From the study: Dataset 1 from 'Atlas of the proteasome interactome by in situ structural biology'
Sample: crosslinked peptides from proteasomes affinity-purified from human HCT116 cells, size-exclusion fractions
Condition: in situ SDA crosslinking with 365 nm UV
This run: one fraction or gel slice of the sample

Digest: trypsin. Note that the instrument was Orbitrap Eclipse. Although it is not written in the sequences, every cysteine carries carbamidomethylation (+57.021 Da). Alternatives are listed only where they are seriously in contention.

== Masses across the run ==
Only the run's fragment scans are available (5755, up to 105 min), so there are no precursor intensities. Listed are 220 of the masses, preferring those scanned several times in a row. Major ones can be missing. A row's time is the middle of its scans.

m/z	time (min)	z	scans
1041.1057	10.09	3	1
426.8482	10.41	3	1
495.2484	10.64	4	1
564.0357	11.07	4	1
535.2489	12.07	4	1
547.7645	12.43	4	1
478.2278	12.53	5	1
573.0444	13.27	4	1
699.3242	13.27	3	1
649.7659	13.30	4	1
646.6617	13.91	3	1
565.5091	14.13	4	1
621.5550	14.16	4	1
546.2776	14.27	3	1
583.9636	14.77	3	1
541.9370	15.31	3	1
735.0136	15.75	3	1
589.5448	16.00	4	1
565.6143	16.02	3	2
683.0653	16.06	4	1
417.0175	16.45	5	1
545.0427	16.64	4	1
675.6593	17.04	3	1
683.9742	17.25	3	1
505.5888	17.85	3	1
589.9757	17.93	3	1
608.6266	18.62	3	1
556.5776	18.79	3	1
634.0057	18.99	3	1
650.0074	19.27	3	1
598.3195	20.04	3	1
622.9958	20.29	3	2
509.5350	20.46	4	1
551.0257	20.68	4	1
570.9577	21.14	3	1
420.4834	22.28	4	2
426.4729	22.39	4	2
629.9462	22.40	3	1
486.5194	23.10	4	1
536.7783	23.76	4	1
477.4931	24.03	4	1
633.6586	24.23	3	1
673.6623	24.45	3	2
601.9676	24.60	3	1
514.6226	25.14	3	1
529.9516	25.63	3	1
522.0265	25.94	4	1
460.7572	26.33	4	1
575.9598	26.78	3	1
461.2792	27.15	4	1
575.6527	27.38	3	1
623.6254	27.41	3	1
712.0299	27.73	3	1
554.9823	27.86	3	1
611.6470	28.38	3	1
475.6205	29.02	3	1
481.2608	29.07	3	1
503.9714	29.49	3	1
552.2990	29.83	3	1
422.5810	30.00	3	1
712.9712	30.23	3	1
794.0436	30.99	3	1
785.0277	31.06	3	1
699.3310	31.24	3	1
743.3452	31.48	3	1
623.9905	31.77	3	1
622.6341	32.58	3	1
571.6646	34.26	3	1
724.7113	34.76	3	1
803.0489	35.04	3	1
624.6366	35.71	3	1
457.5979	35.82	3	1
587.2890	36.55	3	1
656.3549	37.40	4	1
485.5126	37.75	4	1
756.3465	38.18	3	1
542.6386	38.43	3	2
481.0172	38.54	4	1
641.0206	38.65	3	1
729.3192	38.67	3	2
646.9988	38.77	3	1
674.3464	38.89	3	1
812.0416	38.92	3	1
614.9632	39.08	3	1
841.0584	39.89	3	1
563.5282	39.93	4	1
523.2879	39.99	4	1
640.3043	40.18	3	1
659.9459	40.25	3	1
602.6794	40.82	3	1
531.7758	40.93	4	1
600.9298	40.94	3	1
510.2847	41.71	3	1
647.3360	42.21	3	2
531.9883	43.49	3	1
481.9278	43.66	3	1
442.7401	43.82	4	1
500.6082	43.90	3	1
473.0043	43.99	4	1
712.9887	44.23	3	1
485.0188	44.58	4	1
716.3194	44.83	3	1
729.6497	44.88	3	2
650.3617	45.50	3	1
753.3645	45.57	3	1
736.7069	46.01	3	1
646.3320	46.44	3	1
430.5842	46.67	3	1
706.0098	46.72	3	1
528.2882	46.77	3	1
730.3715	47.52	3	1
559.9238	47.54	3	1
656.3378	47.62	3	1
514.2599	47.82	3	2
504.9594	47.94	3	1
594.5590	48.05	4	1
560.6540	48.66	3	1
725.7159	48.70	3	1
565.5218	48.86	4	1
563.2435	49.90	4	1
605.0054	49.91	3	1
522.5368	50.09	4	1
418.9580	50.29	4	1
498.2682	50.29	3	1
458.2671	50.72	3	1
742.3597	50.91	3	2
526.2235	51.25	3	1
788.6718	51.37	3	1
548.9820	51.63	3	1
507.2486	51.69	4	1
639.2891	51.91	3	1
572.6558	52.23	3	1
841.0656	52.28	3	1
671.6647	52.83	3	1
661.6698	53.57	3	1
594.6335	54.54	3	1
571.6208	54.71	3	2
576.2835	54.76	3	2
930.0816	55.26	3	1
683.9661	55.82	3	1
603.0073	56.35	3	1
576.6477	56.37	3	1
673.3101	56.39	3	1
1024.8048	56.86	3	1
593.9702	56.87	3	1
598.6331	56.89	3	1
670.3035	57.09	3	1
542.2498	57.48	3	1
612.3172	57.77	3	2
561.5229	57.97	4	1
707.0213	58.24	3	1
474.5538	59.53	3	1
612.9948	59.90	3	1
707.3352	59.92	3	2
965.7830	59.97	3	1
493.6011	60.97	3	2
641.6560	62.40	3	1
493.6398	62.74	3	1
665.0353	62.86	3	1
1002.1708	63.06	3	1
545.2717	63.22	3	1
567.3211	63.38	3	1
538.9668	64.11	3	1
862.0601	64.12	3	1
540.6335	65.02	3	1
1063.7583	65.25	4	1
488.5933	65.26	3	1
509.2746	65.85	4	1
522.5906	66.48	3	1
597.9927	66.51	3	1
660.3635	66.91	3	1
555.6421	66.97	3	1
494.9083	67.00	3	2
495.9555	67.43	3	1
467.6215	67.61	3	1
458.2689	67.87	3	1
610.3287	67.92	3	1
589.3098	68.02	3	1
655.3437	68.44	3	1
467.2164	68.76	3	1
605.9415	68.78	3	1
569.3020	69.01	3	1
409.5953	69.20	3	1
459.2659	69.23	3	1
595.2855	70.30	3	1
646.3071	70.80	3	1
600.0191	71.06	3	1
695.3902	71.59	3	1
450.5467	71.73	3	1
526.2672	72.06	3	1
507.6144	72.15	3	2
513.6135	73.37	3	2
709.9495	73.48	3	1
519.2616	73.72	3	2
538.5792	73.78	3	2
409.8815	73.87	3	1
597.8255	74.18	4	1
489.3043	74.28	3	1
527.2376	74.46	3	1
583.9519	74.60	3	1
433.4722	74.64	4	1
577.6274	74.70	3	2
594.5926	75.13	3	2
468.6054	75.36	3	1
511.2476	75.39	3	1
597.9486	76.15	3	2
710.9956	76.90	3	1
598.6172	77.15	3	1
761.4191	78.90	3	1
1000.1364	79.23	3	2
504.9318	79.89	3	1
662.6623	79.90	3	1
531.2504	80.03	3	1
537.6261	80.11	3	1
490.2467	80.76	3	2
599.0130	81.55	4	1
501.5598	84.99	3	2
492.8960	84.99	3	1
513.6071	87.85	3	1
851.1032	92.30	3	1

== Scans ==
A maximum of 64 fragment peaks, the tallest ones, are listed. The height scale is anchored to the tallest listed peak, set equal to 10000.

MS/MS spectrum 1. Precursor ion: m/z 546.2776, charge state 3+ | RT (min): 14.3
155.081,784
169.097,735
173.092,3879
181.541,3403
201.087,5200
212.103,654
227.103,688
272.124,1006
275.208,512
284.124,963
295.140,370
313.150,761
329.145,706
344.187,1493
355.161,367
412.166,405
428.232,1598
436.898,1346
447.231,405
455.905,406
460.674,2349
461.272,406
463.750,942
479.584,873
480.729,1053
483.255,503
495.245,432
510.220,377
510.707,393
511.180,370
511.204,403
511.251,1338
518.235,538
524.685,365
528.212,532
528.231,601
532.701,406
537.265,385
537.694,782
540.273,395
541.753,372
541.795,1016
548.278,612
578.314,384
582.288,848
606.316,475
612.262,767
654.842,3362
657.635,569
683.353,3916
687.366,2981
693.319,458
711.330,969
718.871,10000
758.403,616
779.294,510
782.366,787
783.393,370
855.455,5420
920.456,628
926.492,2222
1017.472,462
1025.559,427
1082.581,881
Fragment matches: 275.208 [y2+ +KK], 461.272 [y4+ +GE], 687.366 [y6+ +PE], 344.187 [y6++], 758.403 [y7+ +A], 855.455 [y8+ +P], 428.232 [y8++], 926.492 [y9+ +A], 463.750 [y9++], 1025.559 [y10+ +V], 1082.581 [y11+ +G], 541.795 [y11++], 606.316 [y12++ +E], 654.842 [y13++ +P], 683.353 [y14++ +G], 455.905 [y14+++], 718.871 [y15++ +A], 479.584 [y15+++], 783.393 [y16++ +E], 201.087 [b2+ +AE], 272.124 [b3+ +A], 329.145 [b4+ +G], 612.262 [b7+ +PEG], 711.330 [b8+ +V], 782.366 [b9+ +A], 693.319 [b8-H2O+], 173.092 [a2+], 540.273 [p-H2O+++], 155.081 [int GP], 169.097 [int AP], 227.103 [int PE], 284.124 [int GPE], 355.161 [int EAGP]
Ranked matches:
1. AEAGPEGVAPAPEGEKK, probability 99%

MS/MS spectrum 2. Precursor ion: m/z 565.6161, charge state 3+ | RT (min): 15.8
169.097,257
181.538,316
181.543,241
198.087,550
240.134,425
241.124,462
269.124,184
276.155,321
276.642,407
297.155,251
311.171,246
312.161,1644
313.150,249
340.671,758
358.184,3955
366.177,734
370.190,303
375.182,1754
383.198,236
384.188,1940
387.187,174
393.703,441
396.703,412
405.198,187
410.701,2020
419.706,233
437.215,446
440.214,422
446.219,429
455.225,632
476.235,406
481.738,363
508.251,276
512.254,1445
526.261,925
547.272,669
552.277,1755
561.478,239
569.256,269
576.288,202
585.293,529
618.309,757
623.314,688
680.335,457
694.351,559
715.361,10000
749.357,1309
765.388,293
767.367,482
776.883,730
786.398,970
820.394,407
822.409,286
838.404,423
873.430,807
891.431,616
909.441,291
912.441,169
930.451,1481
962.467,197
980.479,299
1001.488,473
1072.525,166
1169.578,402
Fragment matches: 276.155 [y2+ +EK], 405.198 [y3+ +E], 476.235 [y4+ +A], 547.272 [y5+ +A], 618.309 [y6+ +A], 715.361 [y7+ +P], 358.184 [y7++], 786.398 [y8+ +A], 393.703 [y8++], 873.430 [y9+ +S], 437.215 [y9++], 930.451 [y10+ +G], 1001.488 [y11+ +A], 1072.525 [y12+ +A], 1169.578 [y13+ +P], 585.293 [y13++], 776.883 [y18++], 240.134 [b3+ +AAP], 297.155 [b4+ +G], 384.188 [b5+ +S], 455.225 [b6+ +A], 526.261 [b7+ +A], 623.314 [b8+ +P], 694.351 [b9+ +A], 765.388 [b10+ +A], 822.409 [b11+ +G], 909.441 [b12+ +S], 980.479 [b13+ +A], 387.187 [y3-H2O+], 912.441 [y10-H2O+], 576.288 [y13-H2O++], 366.177 [b5-H2O+], 508.251 [b7-H2O+], 891.431 [b12-H2O+], 962.467 [b13-H2O+], 169.097 [int AP], 311.171 [int AAPA], 313.150 [int APGS], 440.214 [int PAAAE], 569.256 [int PAAAEE]
Ranked matches:
1. AAPGSAAPAAGSAPAAAEEK, probability 99%

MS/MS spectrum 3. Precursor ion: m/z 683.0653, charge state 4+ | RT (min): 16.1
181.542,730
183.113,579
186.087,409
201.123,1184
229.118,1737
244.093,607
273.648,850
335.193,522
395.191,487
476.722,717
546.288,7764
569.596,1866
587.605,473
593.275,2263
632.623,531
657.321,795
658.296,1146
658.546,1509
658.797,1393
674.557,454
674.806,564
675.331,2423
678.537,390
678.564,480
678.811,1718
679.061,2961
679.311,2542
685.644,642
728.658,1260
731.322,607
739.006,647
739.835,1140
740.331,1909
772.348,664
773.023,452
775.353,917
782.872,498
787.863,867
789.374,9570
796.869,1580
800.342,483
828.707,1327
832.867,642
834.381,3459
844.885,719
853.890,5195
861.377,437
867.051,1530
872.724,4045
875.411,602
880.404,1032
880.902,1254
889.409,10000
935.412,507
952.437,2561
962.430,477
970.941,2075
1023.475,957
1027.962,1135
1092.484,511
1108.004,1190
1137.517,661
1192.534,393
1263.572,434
Fragment matches: 335.193 [y3+ +STK], 546.288 [y5+ +PN], 273.648 [y5++], 675.331 [y6+ +E], 789.374 [y7+ +N], 395.191 [y7++], 952.437 [y8+ +Y], 476.722 [y8++], 1023.475 [y9+ +A], 1137.517 [y10+ +N], 1108.004 [y19++], 739.006 [y19+++], 834.381 [y22+++ +GQT], 872.724 [y23+++ +D], 229.118 [b2+ +LD], 740.331 [b13++], 796.869 [b14++ +I], 853.890 [b15++ +N], 569.596 [b15+++], 889.409 [b16++ +A], 593.275 [b16+++], 970.941 [b17++ +Y], 1027.962 [b18++ +N], 685.644 [b18+++], 1092.484 [b19++ +E], 728.658 [b19+++], 657.321 [y6-H2O+], 772.348 [y7-NH3+], 935.412 [y8-NH3+], 731.322 [b13-H2O++], 787.863 [b14-H2O++], 844.885 [b15-H2O++], 880.404 [b16-H2O++], 880.902 [b16-NH3++], 962.430 [b17-NH3++], 201.123 [a2+], 678.564 [p-H2O++++], 678.811 [p-NH3++++], 186.087 [int GQ], 244.093 [int QD], 679.061 [p-NH3++++ 13C], 679.311 [p-NH3++++ 13C2]
Ranked matches:
1. LDGQTPHDERQDSINAYNEPNSTK, probability 90%

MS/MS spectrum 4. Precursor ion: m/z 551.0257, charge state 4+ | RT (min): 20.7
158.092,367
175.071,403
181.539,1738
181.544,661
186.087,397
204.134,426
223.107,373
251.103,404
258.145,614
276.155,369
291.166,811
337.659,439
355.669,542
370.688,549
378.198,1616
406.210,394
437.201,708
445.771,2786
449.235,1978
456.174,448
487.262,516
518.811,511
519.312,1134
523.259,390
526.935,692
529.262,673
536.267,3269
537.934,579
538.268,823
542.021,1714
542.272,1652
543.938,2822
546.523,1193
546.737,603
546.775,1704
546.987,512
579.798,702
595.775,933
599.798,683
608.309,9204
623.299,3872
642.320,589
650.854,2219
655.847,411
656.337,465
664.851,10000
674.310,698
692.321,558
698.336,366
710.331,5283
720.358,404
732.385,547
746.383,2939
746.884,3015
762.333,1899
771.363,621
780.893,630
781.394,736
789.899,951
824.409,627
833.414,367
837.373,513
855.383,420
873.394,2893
Fragment matches: 204.134 [y2+ +GK], 291.166 [y3+ +S], 378.198 [y4+ +S], 449.235 [y5+ +A], 536.267 [y6+ +S], 623.299 [y7+ +S], 710.331 [y8+ +S], 355.669 [y8++], 873.394 [y9+ +Y], 437.201 [y9++], 258.145 [b2+ +KE], 579.798 [b10++], 608.309 [b11++ +G], 664.851 [b12++ +L], 746.383 [b13++ +Y], 789.899 [b14++ +S], 526.935 [b14+++], 833.414 [b15++ +S], 692.321 [y8-H2O+], 855.383 [y9-H2O+], 599.798 [b11-NH3++], 655.847 [b12-H2O++], 656.337 [b12-NH3++], 780.893 [b14-H2O++], 824.409 [b15-H2O++], 546.523 [p-H2O++++], 546.775 [p-NH3++++], 158.092 [int QG-CO], 175.071 [int SS], 186.087 [int QG], 223.107 [int YS-CO], 251.103 [int YS], 746.884 [b13++ 13C], 781.394 [b14-H2O++ 13C]
Ranked matches:
1. KEDLFGRPSQGLYSSSASSGK, probability 99%

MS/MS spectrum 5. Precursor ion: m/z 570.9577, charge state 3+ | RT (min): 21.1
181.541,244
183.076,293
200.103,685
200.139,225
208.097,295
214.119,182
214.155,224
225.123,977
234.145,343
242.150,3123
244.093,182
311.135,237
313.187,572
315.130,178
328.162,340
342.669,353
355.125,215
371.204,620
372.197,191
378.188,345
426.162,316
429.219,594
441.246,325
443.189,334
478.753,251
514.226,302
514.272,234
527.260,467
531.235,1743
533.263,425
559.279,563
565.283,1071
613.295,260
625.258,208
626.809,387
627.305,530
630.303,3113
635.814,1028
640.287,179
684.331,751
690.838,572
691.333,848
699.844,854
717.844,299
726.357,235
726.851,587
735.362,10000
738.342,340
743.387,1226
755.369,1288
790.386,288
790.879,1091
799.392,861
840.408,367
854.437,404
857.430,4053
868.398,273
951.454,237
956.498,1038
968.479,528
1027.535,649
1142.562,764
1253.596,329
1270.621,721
Fragment matches: 234.145 [y2+ +SK], 371.204 [y3+ +H], 531.235 [y4+ +C], 630.303 [y5+ +V], 743.387 [y6+ +I], 372.197 [y6++], 857.430 [y7+ +N], 429.219 [y7++], 956.498 [y8+ +V], 478.753 [y8++], 1027.535 [y9+ +A], 514.272 [y9++], 1142.562 [y10+ +D], 1270.621 [y11+ +Q], 635.814 [y11++], 699.844 [y12++ +Q], 735.362 [y13++ +A], 799.392 [y14++ +Q], 533.263 [y14+++], 242.150 [b2+ +LQ], 313.187 [b3+ +A], 441.246 [b4+ +Q], 684.331 [b6+ +QD], 755.369 [b7+ +A], 854.437 [b8+ +V], 968.479 [b9+ +N], 726.357 [y6-NH3+], 840.408 [y7-NH3+], 1253.596 [y11-NH3+], 626.809 [y11-H2O++], 627.305 [y11-NH3++], 690.838 [y12-H2O++], 691.333 [y12-NH3++], 726.851 [y13-NH3++], 790.386 [y14-H2O++], 790.879 [y14-NH3++], 225.123 [b2-NH3+], 738.342 [b7-NH3+], 951.454 [b9-NH3+], 214.155 [a2+], 565.283 [p-NH3+++], 200.103 [int QA], 214.119 [int VN], 244.093 [int QD], 315.130 [int QDA], 328.162 [int QAQ], 443.189 [int AQQD]
Ranked matches:
1. LQAQQDAVNIVCHSK, probability 99%

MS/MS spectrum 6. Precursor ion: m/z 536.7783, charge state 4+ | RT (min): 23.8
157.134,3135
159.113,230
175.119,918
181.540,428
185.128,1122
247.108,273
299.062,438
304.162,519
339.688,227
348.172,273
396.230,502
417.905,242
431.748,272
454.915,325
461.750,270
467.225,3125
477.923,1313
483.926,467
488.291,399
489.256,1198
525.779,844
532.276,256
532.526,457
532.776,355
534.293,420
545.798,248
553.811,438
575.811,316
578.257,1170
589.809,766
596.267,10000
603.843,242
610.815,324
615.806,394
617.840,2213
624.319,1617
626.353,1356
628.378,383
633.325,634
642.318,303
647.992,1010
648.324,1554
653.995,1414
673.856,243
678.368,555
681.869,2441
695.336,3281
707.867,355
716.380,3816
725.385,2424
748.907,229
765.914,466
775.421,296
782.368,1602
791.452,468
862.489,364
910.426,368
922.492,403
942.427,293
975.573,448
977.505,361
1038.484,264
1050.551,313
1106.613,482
Fragment matches: 175.119 [y1+ +R], 304.162 [y2+ +E], 467.225 [y3+ +Y], 596.267 [y4+ +E], 695.336 [y5+ +V], 348.172 [y5++], 782.368 [y6+ +S], 910.426 [y7+ +Q], 1038.484 [y8+ +Q], 653.995 [y16+++], 185.128 [b2+ +AI], 628.378 [b6+], 862.489 [b8+ +PH], 431.748 [b8++], 975.573 [b9+ +L], 488.291 [b9++], 1106.613 [b10+ +M], 553.811 [b10++], 617.840 [b11++ +Q], 681.869 [b12++ +Q], 454.915 [b12+++], 725.385 [b13++ +S], 483.926 [b13+++], 578.257 [y4-H2O+], 716.380 [b13-H2O++], 765.914 [b14-H2O++], 157.134 [a2+], 532.276 [p-H2O++++], 532.526 [p-NH3++++], 532.776 [p-NH3++++ 13C]
Ranked matches:
1. AISSIRPHLMQQSVEYER, probability 99%

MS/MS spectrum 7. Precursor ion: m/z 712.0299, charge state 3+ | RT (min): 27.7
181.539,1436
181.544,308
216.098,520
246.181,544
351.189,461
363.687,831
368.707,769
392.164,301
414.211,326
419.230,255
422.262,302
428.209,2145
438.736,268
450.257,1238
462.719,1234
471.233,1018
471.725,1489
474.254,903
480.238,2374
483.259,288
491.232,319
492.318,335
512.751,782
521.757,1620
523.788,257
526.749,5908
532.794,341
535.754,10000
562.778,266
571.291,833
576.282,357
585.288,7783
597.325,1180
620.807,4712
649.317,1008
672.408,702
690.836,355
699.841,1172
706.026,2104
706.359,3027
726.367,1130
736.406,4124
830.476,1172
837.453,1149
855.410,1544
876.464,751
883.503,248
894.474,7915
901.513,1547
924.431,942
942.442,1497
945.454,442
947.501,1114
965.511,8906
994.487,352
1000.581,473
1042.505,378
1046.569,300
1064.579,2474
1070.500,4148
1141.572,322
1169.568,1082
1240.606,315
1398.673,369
Fragment matches: 246.181 [y2+ +VK], 492.318 [y4+ +FV], 736.406 [y6+ +PM[+15.9949]], 368.707 [y6++], 837.453 [y7+ +T], 419.230 [y7++], 894.474 [y8+ +G], 965.511 [y9+ +A], 483.259 [y9++], 1064.579 [y10+ +V], 532.794 [y10++], 351.189 [b3+ +RGH], 450.257 [b4+ +V], 597.325 [b5+ +F], 726.367 [b6+ +E], 363.687 [b6++], 855.410 [b7+ +E], 428.209 [b7++], 942.442 [b8+ +S], 471.725 [b8++], 1070.500 [b9+ +Q], 535.754 [b9++], 1169.568 [b10+ +V], 585.288 [b10++], 1240.606 [b11+ +A], 620.807 [b11++], 649.317 [b12++ +G], 1398.673 [b13+ +T], 699.841 [b13++], 994.487 [b18++], 672.408 [y6-CH4SO+], 830.476 [y8-CH4SO+], 876.464 [y8-H2O+], 438.736 [y8-H2O++], 901.513 [y9-CH4SO+], 947.501 [y9-H2O+], 474.254 [y9-H2O++], 1000.581 [y10-CH4SO+], 1046.569 [y10-H2O+], 523.788 [y10-H2O++], 924.431 [b8-H2O+], 462.719 [b8-H2O++], 526.749 [b9-H2O++], 576.282 [b10-H2O++], 690.836 [b13-H2O++], 422.262 [a4+], 1042.505 [a9+], 1141.572 [a10+], 706.026 [p-H2O+++], 706.359 [p-NH3+++], 216.098 [int SQ], 392.164 [int PM[+15.9949]F], 491.232 [int PM[+15.9949]FV]
Ranked matches:
1. RGHVFEESQVAGTPM[+15.9949]FVVK, probability 99%

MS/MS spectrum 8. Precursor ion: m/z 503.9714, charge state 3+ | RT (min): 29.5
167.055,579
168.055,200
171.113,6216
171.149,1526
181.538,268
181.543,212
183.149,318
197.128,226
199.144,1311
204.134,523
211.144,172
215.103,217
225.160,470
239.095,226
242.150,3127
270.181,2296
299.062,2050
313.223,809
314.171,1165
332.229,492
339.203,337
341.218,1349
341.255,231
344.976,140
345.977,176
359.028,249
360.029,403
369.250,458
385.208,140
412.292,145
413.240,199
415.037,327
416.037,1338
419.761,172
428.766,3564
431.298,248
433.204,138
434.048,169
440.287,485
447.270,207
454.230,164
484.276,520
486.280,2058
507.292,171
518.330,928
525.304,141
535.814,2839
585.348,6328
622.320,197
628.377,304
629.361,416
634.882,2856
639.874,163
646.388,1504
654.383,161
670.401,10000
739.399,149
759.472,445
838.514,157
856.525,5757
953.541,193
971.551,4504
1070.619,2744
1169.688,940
Fragment matches: 204.134 [y2+ +GK], 332.229 [y3+ +K], 431.298 [y4+ +V], 518.330 [y5+ +S], 646.388 [y6+ +Q], 759.472 [y7+ +I], 856.525 [y8+ +P], 428.766 [y8++], 971.551 [y9+ +D], 486.280 [y9++], 1070.619 [y10+ +V], 535.814 [y10++], 1169.688 [y11+ +V], 585.348 [y11++], 634.882 [y12++ +V], 670.401 [y13++ +A], 447.270 [y13+++], 171.113 [b2+ +AV], 242.150 [b3+ +A], 341.218 [b4+ +V], 440.287 [b5+ +V], 654.383 [b7+ +VD], 628.377 [y6-H2O+], 629.361 [y6-NH3+], 838.514 [y8-H2O+], 419.761 [y8-H2O++], 953.541 [y9-H2O+], 313.223 [a4+], 412.292 [a5+], 171.149 [int VV-CO], 183.149 [int PI-CO], 199.144 [int VV], 211.144 [int PI], 215.103 [int VD], 270.181 [int VAV], 314.171 [int VVD], 339.203 [int PIQ], 369.250 [int VAVV], 413.240 [int VVVD], 454.230 [int DPIQ], 525.304 [int PIQSV]
Ranked matches:
1. AVAVVVDPIQSVKGK, probability 99%

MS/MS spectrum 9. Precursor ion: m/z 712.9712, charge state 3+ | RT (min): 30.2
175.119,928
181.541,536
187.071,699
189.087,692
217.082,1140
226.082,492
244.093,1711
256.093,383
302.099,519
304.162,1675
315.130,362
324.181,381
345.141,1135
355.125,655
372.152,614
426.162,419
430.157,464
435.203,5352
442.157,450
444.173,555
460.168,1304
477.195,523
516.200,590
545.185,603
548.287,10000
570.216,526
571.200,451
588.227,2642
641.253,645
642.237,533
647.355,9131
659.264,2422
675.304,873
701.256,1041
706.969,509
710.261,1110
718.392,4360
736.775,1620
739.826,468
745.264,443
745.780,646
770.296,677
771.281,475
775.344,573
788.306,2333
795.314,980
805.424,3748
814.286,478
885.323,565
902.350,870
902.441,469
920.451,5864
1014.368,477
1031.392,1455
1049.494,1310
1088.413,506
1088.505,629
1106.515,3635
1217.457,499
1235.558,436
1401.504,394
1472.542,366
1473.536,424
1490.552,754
Fragment matches: 175.119 [y1+ +R], 304.162 [y2+ +E], 435.203 [y3+ +M], 548.287 [y4+ +L], 647.355 [y5+ +V], 324.181 [y5++], 718.392 [y6+ +A], 805.424 [y7+ +S], 920.451 [y8+ +D], 1049.494 [y9+ +E], 1106.515 [y10+ +G], 1235.558 [y11+ +E], 675.304 [y12++ +N], 739.826 [y13++ +E], 775.344 [y14++ +A], 217.082 [b2+ +SE], 345.141 [b3+ +Q], 460.168 [b4+ +D], 588.227 [b5+ +Q], 659.264 [b6+ +A], 788.306 [b7+ +E], 902.350 [b8+ +N], 1031.392 [b9+ +E], 1088.413 [b10+ +G], 1217.457 [b11+ +E], 1490.552 [b14+ +DSA], 902.441 [y8-H2O+], 1088.505 [y10-H2O+], 442.157 [b4-H2O+], 570.216 [b5-H2O+], 571.200 [b5-NH3+], 641.253 [b6-H2O+], 642.237 [b6-NH3+], 770.296 [b7-H2O+], 771.281 [b7-NH3+], 885.323 [b8-NH3+], 1014.368 [b9-NH3+], 1401.504 [b13-H2O+], 1472.542 [b14-H2O+], 1473.536 [b14-NH3+], 189.087 [a2+], 706.969 [p-H2O+++], 187.071 [int EG], 244.093 [int QD], 302.099 [int GED], 315.130 [int DQA], 372.152 [int QDQ], 430.157 [int ENEG], 444.173 [int DQAE]
Ranked matches:
1. SEQDQAENEGEDSAVLMER, probability 99%

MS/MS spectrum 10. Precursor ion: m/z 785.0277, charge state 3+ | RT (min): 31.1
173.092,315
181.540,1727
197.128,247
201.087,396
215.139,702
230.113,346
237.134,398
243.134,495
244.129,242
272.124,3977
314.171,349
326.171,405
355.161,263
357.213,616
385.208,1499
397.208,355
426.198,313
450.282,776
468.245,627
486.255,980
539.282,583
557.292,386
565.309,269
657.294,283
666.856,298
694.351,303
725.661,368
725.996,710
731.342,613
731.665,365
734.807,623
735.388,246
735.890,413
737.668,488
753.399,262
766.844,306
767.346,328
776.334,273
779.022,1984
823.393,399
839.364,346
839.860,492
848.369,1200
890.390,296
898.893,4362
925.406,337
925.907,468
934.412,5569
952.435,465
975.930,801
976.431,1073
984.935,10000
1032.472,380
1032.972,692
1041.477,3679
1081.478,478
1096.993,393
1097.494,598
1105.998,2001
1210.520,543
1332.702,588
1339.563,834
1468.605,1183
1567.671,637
Fragment matches: 450.282 [y3+ +FRK], 565.309 [y4+ +D], 694.351 [y5+ +E], 823.393 [y6+ +E], 952.435 [y7+ +E], 1081.478 [y8+ +E], 1210.520 [y9+ +E], 1339.563 [y10+ +E], 1468.605 [y11+ +E], 734.807 [y11++], 1567.671 [y12+ +V], 848.369 [y13++ +Q], 898.893 [y14++ +T], 934.412 [y15++ +A], 984.935 [y16++ +T], 1041.477 [y17++ +L], 1105.998 [y18++ +E], 737.668 [y18+++], 272.124 [b3+ +AAE], 385.208 [b4+ +L], 486.255 [b5+ +T], 557.292 [b6+ +A], 839.364 [y13-H2O++], 839.860 [y13-NH3++], 925.406 [y15-H2O++], 925.907 [y15-NH3++], 975.930 [y16-H2O++], 976.431 [y16-NH3++], 1032.472 [y17-H2O++], 1032.972 [y17-NH3++], 1096.993 [y18-H2O++], 1097.494 [y18-NH3++], 468.245 [b5-H2O+], 539.282 [b6-H2O+], 244.129 [a3+], 357.213 [a4+], 779.022 [p-H2O+++], 173.092 [int TA], 197.128 [int LT-H2O], 201.087 [int AE], 215.139 [int LT], 230.113 [int TQ], 243.134 [int EL], 314.171 [int AEL]
Ranked matches:
1. AAELTATQVEEEEEEEDFRK, probability 99%

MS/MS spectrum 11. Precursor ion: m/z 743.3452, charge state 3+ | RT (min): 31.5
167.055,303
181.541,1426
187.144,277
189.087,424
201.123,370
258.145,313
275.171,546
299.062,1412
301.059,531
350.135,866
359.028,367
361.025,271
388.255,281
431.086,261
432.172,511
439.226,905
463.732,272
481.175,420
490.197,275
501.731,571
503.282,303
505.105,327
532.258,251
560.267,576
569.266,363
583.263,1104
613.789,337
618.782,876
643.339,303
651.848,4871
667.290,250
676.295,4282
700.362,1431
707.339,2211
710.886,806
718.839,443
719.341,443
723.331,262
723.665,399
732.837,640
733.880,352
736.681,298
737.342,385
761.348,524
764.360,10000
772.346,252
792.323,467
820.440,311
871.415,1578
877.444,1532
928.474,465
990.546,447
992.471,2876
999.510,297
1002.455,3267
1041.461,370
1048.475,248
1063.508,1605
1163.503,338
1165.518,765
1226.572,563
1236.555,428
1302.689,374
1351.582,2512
Fragment matches: 275.171 [y2+ +QK], 388.255 [y3+ +I], 503.282 [y4+ +D], 707.339 [y6+ +GM[+15.9949]], 764.360 [y7+ +G], 877.444 [y8+ +I], 439.226 [y8++], 992.471 [y9+ +D], 1063.508 [y10+ +A], 532.258 [y10++], 1226.572 [y11+ +Y], 613.789 [y11++], 189.087 [b2+ +TS], 432.172 [b4+ +DQ], 560.267 [b5+ +K], 772.346 [b7+ +PD], 871.415 [b8+ +V], 1002.455 [b9+ +M], 501.731 [b9++], 1165.518 [b10+ +Y], 583.263 [b10++], 1236.555 [b11+ +A], 618.782 [b11++], 1351.582 [b12+ +D], 676.295 [b12++], 732.837 [b13++ +I], 761.348 [b14++ +G], 1041.461 [b19++], 258.145 [y2-NH3+], 643.339 [y6-CH4SO+], 700.362 [y7-CH4SO+], 928.474 [y9-CH4SO+], 999.510 [y10-CH4SO+], 667.290 [b12-H2O++], 737.342 [p-H2O+++], 350.135 [int YAD], 481.175 [int MYAD]
Ranked matches:
1. TSDQKPDVMYADIGGM[+15.9949]DIQK, probability 99%

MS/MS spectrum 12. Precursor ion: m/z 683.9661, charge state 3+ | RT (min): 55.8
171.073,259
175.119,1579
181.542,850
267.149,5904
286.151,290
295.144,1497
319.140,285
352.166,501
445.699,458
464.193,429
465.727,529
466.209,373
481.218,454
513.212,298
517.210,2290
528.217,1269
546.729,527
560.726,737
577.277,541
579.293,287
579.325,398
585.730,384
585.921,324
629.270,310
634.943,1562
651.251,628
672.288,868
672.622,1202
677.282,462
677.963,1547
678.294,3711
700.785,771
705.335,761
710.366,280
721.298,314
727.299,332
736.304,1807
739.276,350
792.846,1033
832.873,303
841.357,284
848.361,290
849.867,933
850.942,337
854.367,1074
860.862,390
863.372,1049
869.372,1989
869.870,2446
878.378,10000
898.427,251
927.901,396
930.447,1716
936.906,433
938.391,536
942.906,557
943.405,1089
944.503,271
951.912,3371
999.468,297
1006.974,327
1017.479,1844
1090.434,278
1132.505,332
Fragment matches: 175.119 [y1+ +R], 464.193 [y3+ +CE], 577.277 [y4+ +I], 705.335 [y5+ +Q], 930.447 [y7+ +PQ], 465.727 [y7++], 1017.479 [y8+ +S], 585.730 [y9++ +D[+37.9469]], 651.251 [y10++ +M], 700.785 [y11++ +V], 736.304 [y12++ +A], 792.846 [y13++ +L], 849.867 [y14++ +N], 878.378 [y15++ +G], 585.921 [y15+++], 951.912 [y16++ +F], 634.943 [y16+++], 295.144 [b2+ +FF], 352.166 [b3+ +G], 466.209 [b4+ +N], 579.293 [b5+ +L], 286.151 [y2-H2O+], 999.468 [y8-H2O+], 727.299 [y12-H2O++], 841.357 [y14-NH3++], 869.372 [y15-H2O++], 869.870 [y15-NH3++], 942.906 [y16-H2O++], 943.405 [y16-NH3++], 267.149 [a2+], 677.963 [p-H2O+++], 678.294 [p-NH3+++], 319.140 [int FGN]
Ranked matches:
1. FFGNLAVMDSPQQICER, carrying a calcium ion in place of two protons (+37.947 Da) at an undetermined site, probability 90%

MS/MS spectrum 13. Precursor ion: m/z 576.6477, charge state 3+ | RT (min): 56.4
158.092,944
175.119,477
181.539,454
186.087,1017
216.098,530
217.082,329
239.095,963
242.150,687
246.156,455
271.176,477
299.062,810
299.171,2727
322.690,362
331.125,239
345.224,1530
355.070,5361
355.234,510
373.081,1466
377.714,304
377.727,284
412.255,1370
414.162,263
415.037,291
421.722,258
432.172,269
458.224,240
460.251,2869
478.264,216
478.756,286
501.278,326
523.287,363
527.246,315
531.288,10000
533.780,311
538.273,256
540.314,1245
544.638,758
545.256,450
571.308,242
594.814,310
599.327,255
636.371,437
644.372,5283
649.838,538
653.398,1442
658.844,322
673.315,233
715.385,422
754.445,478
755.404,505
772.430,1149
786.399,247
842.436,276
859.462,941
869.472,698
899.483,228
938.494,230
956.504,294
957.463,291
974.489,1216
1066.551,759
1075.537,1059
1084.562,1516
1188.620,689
Fragment matches: 175.119 [y1+ +R], 246.156 [y2+ +A], 345.224 [y3+ +V], 460.251 [y4+ +D], 531.288 [y5+ +A], 644.372 [y6+ +I], 322.690 [y6++], 772.430 [y7+ +Q], 859.462 [y8+ +S], 974.489 [y9+ +D], 1075.537 [y10+ +T], 538.273 [y10++], 1188.620 [y11+ +L], 594.814 [y11++], 658.844 [y12++ +Q], 715.385 [y13++ +L], 186.087 [b2+ +NA], 299.171 [b3+ +L], 412.255 [b4+ +L], 540.314 [b5+ +Q], 653.398 [b6+ +L], 754.445 [b7+ +T], 869.472 [b8+ +D], 956.504 [b9+ +S], 1084.562 [b10+ +Q], 755.404 [y7-NH3+], 377.714 [y7-H2O++], 842.436 [y8-NH3+], 421.722 [y8-NH3++], 957.463 [y9-NH3+], 649.838 [y12-H2O++], 523.287 [b5-NH3+], 636.371 [b6-NH3+], 938.494 [b9-H2O+], 1066.551 [b10-H2O+], 158.092 [a2+], 271.176 [a3+], 216.098 [int SQ], 217.082 [int TD], 242.150 [int LQ], 331.125 [int DSQ], 355.234 [int LLQ], 432.172 [int TDSQ], 458.224 [int QLTD]
Ranked matches:
1. NALLQLTDSQIADVAR, probability 99%

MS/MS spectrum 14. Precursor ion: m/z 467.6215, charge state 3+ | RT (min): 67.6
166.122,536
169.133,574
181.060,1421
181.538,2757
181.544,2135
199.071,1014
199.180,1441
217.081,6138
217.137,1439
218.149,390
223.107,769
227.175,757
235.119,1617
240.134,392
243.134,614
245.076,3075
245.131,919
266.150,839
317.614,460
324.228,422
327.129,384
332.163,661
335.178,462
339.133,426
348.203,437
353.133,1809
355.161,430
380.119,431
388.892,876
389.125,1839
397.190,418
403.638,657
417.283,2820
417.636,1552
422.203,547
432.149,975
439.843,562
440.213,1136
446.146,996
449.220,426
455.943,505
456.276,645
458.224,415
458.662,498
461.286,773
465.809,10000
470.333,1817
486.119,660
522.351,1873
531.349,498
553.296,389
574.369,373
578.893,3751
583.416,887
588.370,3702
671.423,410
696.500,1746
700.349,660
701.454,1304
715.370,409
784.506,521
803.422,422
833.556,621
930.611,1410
Fragment matches: 470.333 [y4+], 583.416 [y5+ +L], 696.500 [y6+ +I], 833.556 [y7+ +H], 417.283 [y7++], 930.611 [y8+ +P], 465.809 [y8++], 522.351 [y9++ +L], 578.893 [y10++ +L], 245.076 [b2+ +DE], 217.081 [a2+], 199.180 [int LL-CO], 227.175 [int LL], 235.119 [int PH], 243.134 [int EL], 324.228 [int LLP], 348.203 [int LPH], 461.286 [int LLPH], 671.423 [int PHILPL]
Ranked matches:
1. DELLPHILPLLK, probability 99%

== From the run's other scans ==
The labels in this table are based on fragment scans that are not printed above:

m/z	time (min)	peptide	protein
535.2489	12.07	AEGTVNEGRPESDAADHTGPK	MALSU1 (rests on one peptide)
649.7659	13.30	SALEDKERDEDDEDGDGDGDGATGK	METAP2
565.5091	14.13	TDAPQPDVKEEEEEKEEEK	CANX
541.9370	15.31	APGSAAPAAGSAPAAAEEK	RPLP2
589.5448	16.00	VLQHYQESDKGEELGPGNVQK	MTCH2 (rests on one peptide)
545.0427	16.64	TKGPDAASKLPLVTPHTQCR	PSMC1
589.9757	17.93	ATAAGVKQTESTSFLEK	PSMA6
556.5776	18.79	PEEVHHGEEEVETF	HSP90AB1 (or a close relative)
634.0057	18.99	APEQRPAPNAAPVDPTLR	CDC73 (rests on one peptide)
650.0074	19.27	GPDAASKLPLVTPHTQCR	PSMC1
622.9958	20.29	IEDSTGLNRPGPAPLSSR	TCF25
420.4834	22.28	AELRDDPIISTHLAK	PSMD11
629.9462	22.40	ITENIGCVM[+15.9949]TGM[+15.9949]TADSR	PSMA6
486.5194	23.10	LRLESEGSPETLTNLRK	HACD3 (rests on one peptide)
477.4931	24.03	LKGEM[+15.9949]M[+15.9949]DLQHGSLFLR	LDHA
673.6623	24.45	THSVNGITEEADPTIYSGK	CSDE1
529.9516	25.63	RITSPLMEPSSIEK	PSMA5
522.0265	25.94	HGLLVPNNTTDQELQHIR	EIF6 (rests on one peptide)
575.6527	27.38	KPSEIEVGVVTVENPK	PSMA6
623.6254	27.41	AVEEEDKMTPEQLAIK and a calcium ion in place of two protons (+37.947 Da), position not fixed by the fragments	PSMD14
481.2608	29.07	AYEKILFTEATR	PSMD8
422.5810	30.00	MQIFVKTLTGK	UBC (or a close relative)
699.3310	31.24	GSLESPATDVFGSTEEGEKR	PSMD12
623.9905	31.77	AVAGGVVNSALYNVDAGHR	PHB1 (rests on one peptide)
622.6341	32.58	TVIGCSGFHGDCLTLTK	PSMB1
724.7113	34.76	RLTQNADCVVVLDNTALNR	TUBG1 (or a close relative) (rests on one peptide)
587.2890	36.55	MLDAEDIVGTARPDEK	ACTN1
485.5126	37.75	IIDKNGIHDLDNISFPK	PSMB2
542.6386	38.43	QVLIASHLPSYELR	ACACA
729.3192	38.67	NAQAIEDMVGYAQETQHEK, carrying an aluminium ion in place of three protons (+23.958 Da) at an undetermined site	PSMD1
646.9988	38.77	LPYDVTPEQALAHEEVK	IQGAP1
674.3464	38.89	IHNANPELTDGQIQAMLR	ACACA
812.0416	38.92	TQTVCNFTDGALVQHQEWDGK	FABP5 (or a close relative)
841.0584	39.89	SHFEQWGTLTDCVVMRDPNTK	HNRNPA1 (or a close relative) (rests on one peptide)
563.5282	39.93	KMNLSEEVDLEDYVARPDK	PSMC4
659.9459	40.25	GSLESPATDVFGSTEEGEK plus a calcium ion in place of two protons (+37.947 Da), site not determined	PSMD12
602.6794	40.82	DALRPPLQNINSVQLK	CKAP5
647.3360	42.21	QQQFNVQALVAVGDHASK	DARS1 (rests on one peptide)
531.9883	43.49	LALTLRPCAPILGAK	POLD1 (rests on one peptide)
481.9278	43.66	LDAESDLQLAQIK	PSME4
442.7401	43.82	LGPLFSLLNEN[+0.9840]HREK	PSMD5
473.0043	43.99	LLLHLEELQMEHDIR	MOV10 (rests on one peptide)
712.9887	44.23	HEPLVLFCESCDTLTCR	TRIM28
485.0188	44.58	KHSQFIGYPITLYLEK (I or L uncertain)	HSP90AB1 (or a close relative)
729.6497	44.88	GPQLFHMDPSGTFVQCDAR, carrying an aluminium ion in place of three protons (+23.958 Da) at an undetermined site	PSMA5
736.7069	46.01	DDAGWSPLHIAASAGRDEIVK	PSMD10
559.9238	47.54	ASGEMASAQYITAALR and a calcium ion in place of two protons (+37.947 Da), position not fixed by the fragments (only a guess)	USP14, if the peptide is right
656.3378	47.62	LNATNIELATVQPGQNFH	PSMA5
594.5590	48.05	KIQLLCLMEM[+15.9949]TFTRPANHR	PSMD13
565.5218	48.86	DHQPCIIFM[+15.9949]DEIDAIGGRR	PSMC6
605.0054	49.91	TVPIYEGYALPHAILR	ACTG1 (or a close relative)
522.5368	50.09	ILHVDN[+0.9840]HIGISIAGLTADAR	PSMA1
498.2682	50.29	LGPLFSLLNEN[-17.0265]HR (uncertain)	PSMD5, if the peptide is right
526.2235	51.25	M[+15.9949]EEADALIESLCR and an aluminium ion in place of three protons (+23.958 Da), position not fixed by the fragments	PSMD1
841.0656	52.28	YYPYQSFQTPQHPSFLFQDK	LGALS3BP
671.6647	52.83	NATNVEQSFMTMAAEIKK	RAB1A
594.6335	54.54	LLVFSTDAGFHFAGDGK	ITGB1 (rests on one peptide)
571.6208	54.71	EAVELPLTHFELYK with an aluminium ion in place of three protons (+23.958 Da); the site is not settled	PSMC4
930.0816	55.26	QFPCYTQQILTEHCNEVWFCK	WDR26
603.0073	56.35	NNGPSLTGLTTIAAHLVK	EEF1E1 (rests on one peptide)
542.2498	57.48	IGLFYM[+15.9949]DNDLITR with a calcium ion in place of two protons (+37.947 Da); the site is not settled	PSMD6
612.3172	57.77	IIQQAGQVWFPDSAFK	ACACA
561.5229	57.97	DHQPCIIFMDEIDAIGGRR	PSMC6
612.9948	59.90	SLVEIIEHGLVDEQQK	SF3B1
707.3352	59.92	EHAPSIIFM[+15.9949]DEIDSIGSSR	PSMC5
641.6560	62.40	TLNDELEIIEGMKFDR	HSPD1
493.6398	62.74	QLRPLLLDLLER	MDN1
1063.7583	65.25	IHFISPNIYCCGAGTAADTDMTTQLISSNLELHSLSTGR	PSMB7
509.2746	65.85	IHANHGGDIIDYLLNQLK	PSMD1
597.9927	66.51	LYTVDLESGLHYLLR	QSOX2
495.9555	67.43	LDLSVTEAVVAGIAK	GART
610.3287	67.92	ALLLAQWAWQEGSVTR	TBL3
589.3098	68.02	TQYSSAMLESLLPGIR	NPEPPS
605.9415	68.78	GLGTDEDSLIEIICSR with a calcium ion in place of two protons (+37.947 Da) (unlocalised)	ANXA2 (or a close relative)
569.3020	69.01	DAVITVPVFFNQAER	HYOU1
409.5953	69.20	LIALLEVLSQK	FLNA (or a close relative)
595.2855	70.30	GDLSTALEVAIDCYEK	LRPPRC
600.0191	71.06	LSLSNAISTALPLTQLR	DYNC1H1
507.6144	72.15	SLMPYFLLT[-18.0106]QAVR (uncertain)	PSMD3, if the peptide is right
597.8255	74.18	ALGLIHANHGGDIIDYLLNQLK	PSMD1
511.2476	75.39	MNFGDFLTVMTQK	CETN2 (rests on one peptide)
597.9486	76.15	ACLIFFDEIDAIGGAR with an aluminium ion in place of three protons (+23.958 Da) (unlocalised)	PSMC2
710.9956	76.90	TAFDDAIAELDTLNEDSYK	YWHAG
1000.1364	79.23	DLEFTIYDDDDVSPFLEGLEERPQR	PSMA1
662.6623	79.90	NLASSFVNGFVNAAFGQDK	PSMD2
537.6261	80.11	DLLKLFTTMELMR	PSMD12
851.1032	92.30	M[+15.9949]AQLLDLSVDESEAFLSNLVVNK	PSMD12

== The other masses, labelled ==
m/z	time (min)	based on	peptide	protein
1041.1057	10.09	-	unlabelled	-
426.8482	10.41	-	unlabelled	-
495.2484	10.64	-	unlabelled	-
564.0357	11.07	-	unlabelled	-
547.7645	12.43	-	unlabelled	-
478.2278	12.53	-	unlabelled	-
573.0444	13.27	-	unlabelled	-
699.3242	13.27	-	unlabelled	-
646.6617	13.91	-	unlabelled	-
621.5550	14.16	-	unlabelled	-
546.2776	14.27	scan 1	AEAGPEGVAPAPEGEKK	HYOU1
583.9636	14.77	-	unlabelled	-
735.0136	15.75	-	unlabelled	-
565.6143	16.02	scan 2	AAPGSAAPAAGSAPAAAEEK	RPLP2
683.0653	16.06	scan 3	LDGQTPHDERQDSINAYNEPNSTK	SMARCA5
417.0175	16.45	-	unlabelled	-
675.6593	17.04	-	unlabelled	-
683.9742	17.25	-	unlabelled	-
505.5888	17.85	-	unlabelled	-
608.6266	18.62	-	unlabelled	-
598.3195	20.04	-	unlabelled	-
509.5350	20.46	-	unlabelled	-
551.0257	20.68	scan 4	KEDLFGRPSQGLYSSSASSGK	UBR5
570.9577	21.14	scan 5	LQAQQDAVNIVCHSK	PSMD4
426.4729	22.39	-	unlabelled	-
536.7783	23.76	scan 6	AISSIRPHLMQQSVEYER	TCP11L1
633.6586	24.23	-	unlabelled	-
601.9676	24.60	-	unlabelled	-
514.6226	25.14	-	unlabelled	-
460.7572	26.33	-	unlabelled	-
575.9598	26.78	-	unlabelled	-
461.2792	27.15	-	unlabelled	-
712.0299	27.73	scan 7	RGHVFEESQVAGTPM[+15.9949]FVVK	EEF2
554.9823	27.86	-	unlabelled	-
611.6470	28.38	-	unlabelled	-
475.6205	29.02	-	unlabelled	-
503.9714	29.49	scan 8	AVAVVVDPIQSVKGK	PSMD14
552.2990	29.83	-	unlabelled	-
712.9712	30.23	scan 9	SEQDQAENEGEDSAVLMER	EIF3CL (or a close relative)
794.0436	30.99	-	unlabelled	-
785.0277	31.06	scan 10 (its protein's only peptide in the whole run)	AAELTATQVEEEEEEEDFRK	WDHD1 (rests on one peptide)
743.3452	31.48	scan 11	TSDQKPDVMYADIGGM[+15.9949]DIQK	PSMC4
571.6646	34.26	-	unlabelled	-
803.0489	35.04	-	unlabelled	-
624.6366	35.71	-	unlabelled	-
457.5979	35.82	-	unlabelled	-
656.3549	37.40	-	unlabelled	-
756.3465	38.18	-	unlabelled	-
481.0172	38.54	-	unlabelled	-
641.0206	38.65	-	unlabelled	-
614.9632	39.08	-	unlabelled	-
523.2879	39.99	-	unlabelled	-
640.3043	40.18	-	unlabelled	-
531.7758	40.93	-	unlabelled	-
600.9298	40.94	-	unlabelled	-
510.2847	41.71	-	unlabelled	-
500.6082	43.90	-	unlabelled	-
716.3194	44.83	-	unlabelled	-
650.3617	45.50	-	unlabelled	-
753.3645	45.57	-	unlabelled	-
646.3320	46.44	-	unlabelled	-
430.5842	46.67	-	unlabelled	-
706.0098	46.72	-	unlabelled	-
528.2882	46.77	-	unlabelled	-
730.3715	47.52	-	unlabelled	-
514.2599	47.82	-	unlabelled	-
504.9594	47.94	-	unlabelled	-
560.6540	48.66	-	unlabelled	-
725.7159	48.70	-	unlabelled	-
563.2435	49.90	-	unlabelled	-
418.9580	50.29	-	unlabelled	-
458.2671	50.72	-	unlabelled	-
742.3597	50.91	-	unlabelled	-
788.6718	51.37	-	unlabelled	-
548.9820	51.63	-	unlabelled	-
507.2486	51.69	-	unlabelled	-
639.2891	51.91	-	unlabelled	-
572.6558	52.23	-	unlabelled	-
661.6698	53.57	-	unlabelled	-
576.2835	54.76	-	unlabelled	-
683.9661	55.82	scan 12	FFGNLAVMDSPQQICER + a calcium ion in place of two protons (+37.947 Da) (site open)	PSMD5
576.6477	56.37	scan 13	NALLQLTDSQIADVAR	SNRNP200
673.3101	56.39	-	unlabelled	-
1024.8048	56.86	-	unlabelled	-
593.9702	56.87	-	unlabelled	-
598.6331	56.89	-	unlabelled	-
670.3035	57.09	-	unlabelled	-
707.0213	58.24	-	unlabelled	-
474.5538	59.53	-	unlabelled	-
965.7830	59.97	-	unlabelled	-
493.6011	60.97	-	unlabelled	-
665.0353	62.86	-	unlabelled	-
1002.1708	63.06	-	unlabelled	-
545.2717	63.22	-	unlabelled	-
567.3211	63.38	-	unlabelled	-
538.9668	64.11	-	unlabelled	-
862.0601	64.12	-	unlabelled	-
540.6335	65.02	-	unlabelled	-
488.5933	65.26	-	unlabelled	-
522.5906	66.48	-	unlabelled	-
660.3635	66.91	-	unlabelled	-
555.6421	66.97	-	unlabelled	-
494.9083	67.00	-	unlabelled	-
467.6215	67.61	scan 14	DELLPHILPLLK	TNPO1
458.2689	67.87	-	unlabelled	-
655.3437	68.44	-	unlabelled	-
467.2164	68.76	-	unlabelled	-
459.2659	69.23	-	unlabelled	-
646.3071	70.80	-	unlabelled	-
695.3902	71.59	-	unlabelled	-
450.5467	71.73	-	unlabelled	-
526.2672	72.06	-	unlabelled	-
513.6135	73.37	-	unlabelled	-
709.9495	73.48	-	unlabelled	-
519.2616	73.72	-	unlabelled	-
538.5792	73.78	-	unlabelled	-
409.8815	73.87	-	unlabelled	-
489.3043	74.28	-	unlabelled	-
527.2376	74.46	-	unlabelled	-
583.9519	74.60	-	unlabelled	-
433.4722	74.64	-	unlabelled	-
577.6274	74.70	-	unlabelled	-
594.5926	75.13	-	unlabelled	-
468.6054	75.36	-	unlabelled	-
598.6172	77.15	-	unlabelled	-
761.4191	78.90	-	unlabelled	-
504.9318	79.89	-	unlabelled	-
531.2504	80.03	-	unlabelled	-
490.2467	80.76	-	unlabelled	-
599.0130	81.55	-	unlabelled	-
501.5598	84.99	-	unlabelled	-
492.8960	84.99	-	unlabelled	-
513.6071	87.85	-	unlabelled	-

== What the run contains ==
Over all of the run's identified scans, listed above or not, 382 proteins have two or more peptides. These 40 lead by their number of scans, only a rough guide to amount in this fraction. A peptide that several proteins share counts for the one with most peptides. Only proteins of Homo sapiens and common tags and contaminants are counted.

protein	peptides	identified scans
26S proteasome non-ATPase regulatory subunit 1 (PSMD1, Q99460)	48	77
26S proteasome non-ATPase regulatory subunit 2 (PSMD2, Q13200)	47	77
26S proteasome non-ATPase regulatory subunit 13 (PSMD13, Q9UNM6)	27	45
26S proteasome regulatory subunit 6B (PSMC4, P43686)	27	44
26S proteasome regulatory subunit 10B (PSMC6, P62333)	23	39
26S proteasome regulatory subunit 6A (PSMC3, P17980)	21	39
26S proteasome regulatory subunit 8 (PSMC5, P62195)	20	37
26S proteasome regulatory subunit 7 (PSMC2, P35998)	17	36
Proteasome subunit alpha type-5 (PSMA5, P28066)	14	34
Proteasome subunit alpha type-1 (PSMA1, P25786)	17	33
26S proteasome non-ATPase regulatory subunit 12 (PSMD12, O00232)	19	32
26S proteasome non-ATPase regulatory subunit 14 (PSMD14, O00487)	18	30
26S proteasome non-ATPase regulatory subunit 3 (PSMD3, O43242)	17	27
26S proteasome non-ATPase regulatory subunit 5 (PSMD5, Q16401)	13	27
26S proteasome regulatory subunit 4 (PSMC1, P62191)	18	26
26S proteasome non-ATPase regulatory subunit 6 (PSMD6, Q15008)	14	24
Protease 1 (P15636, Achromobacter lyticus), a common contaminant	8	24
Proteasome activator complex subunit 4 (PSME4, Q14997)	19	23
Acetyl-CoA carboxylase 1 (ACACA, Q13085)	17	23
A-kinase anchor protein 12 (AKAP12, Q02952)	17	21
60 kDa heat shock protein, mitochondrial (HSPD1, P10809)	14	20
26S proteasome non-ATPase regulatory subunit 11 (PSMD11, O00231)	14	20
26S proteasome non-ATPase regulatory subunit 7 (PSMD7, P51665)	14	19
26S proteasome non-ATPase regulatory subunit 4 (PSMD4, P55036)	12	18
26S proteasome non-ATPase regulatory subunit 8 (PSMD8, P48556)	13	17
Proteasome subunit alpha type-6 (PSMA6, P60900)	12	17
Cytoplasmic dynein 1 heavy chain 1 (DYNC1H1, Q14204)	15	15
Fatty acid synthase (FASN, P49327)	13	15
Elongation factor 2 (EEF2, P13639)	10	15
Proteasome subunit beta type-3 (PSMB3, P49720)	9	15
Heat shock protein HSP 90-alpha (HSP90AA1, P07900)	8	15
Myosin-9 (MYH9, P35579)	12	14
Heat shock protein HSP 90-beta (HSP90AB1, P08238)	10	14
Tubulin alpha-1A chain (TUBA1A, Q71U36) (or a close relative)	8	14
Proteasome subunit beta type-4 (PSMB4, P28070)	10	13
Transitional endoplasmic reticulum ATPase (VCP, P55072)	9	13
Endoplasmic reticulum chaperone BiP (HSPA5, P11021)	9	13
Tubulin beta chain (TUBB, P07437)	8	12
Proteasome subunit beta type-1 (PSMB1, P20618)	7	12
Ubiquilin-1 (UBQLN1, Q9UMX0)	6	12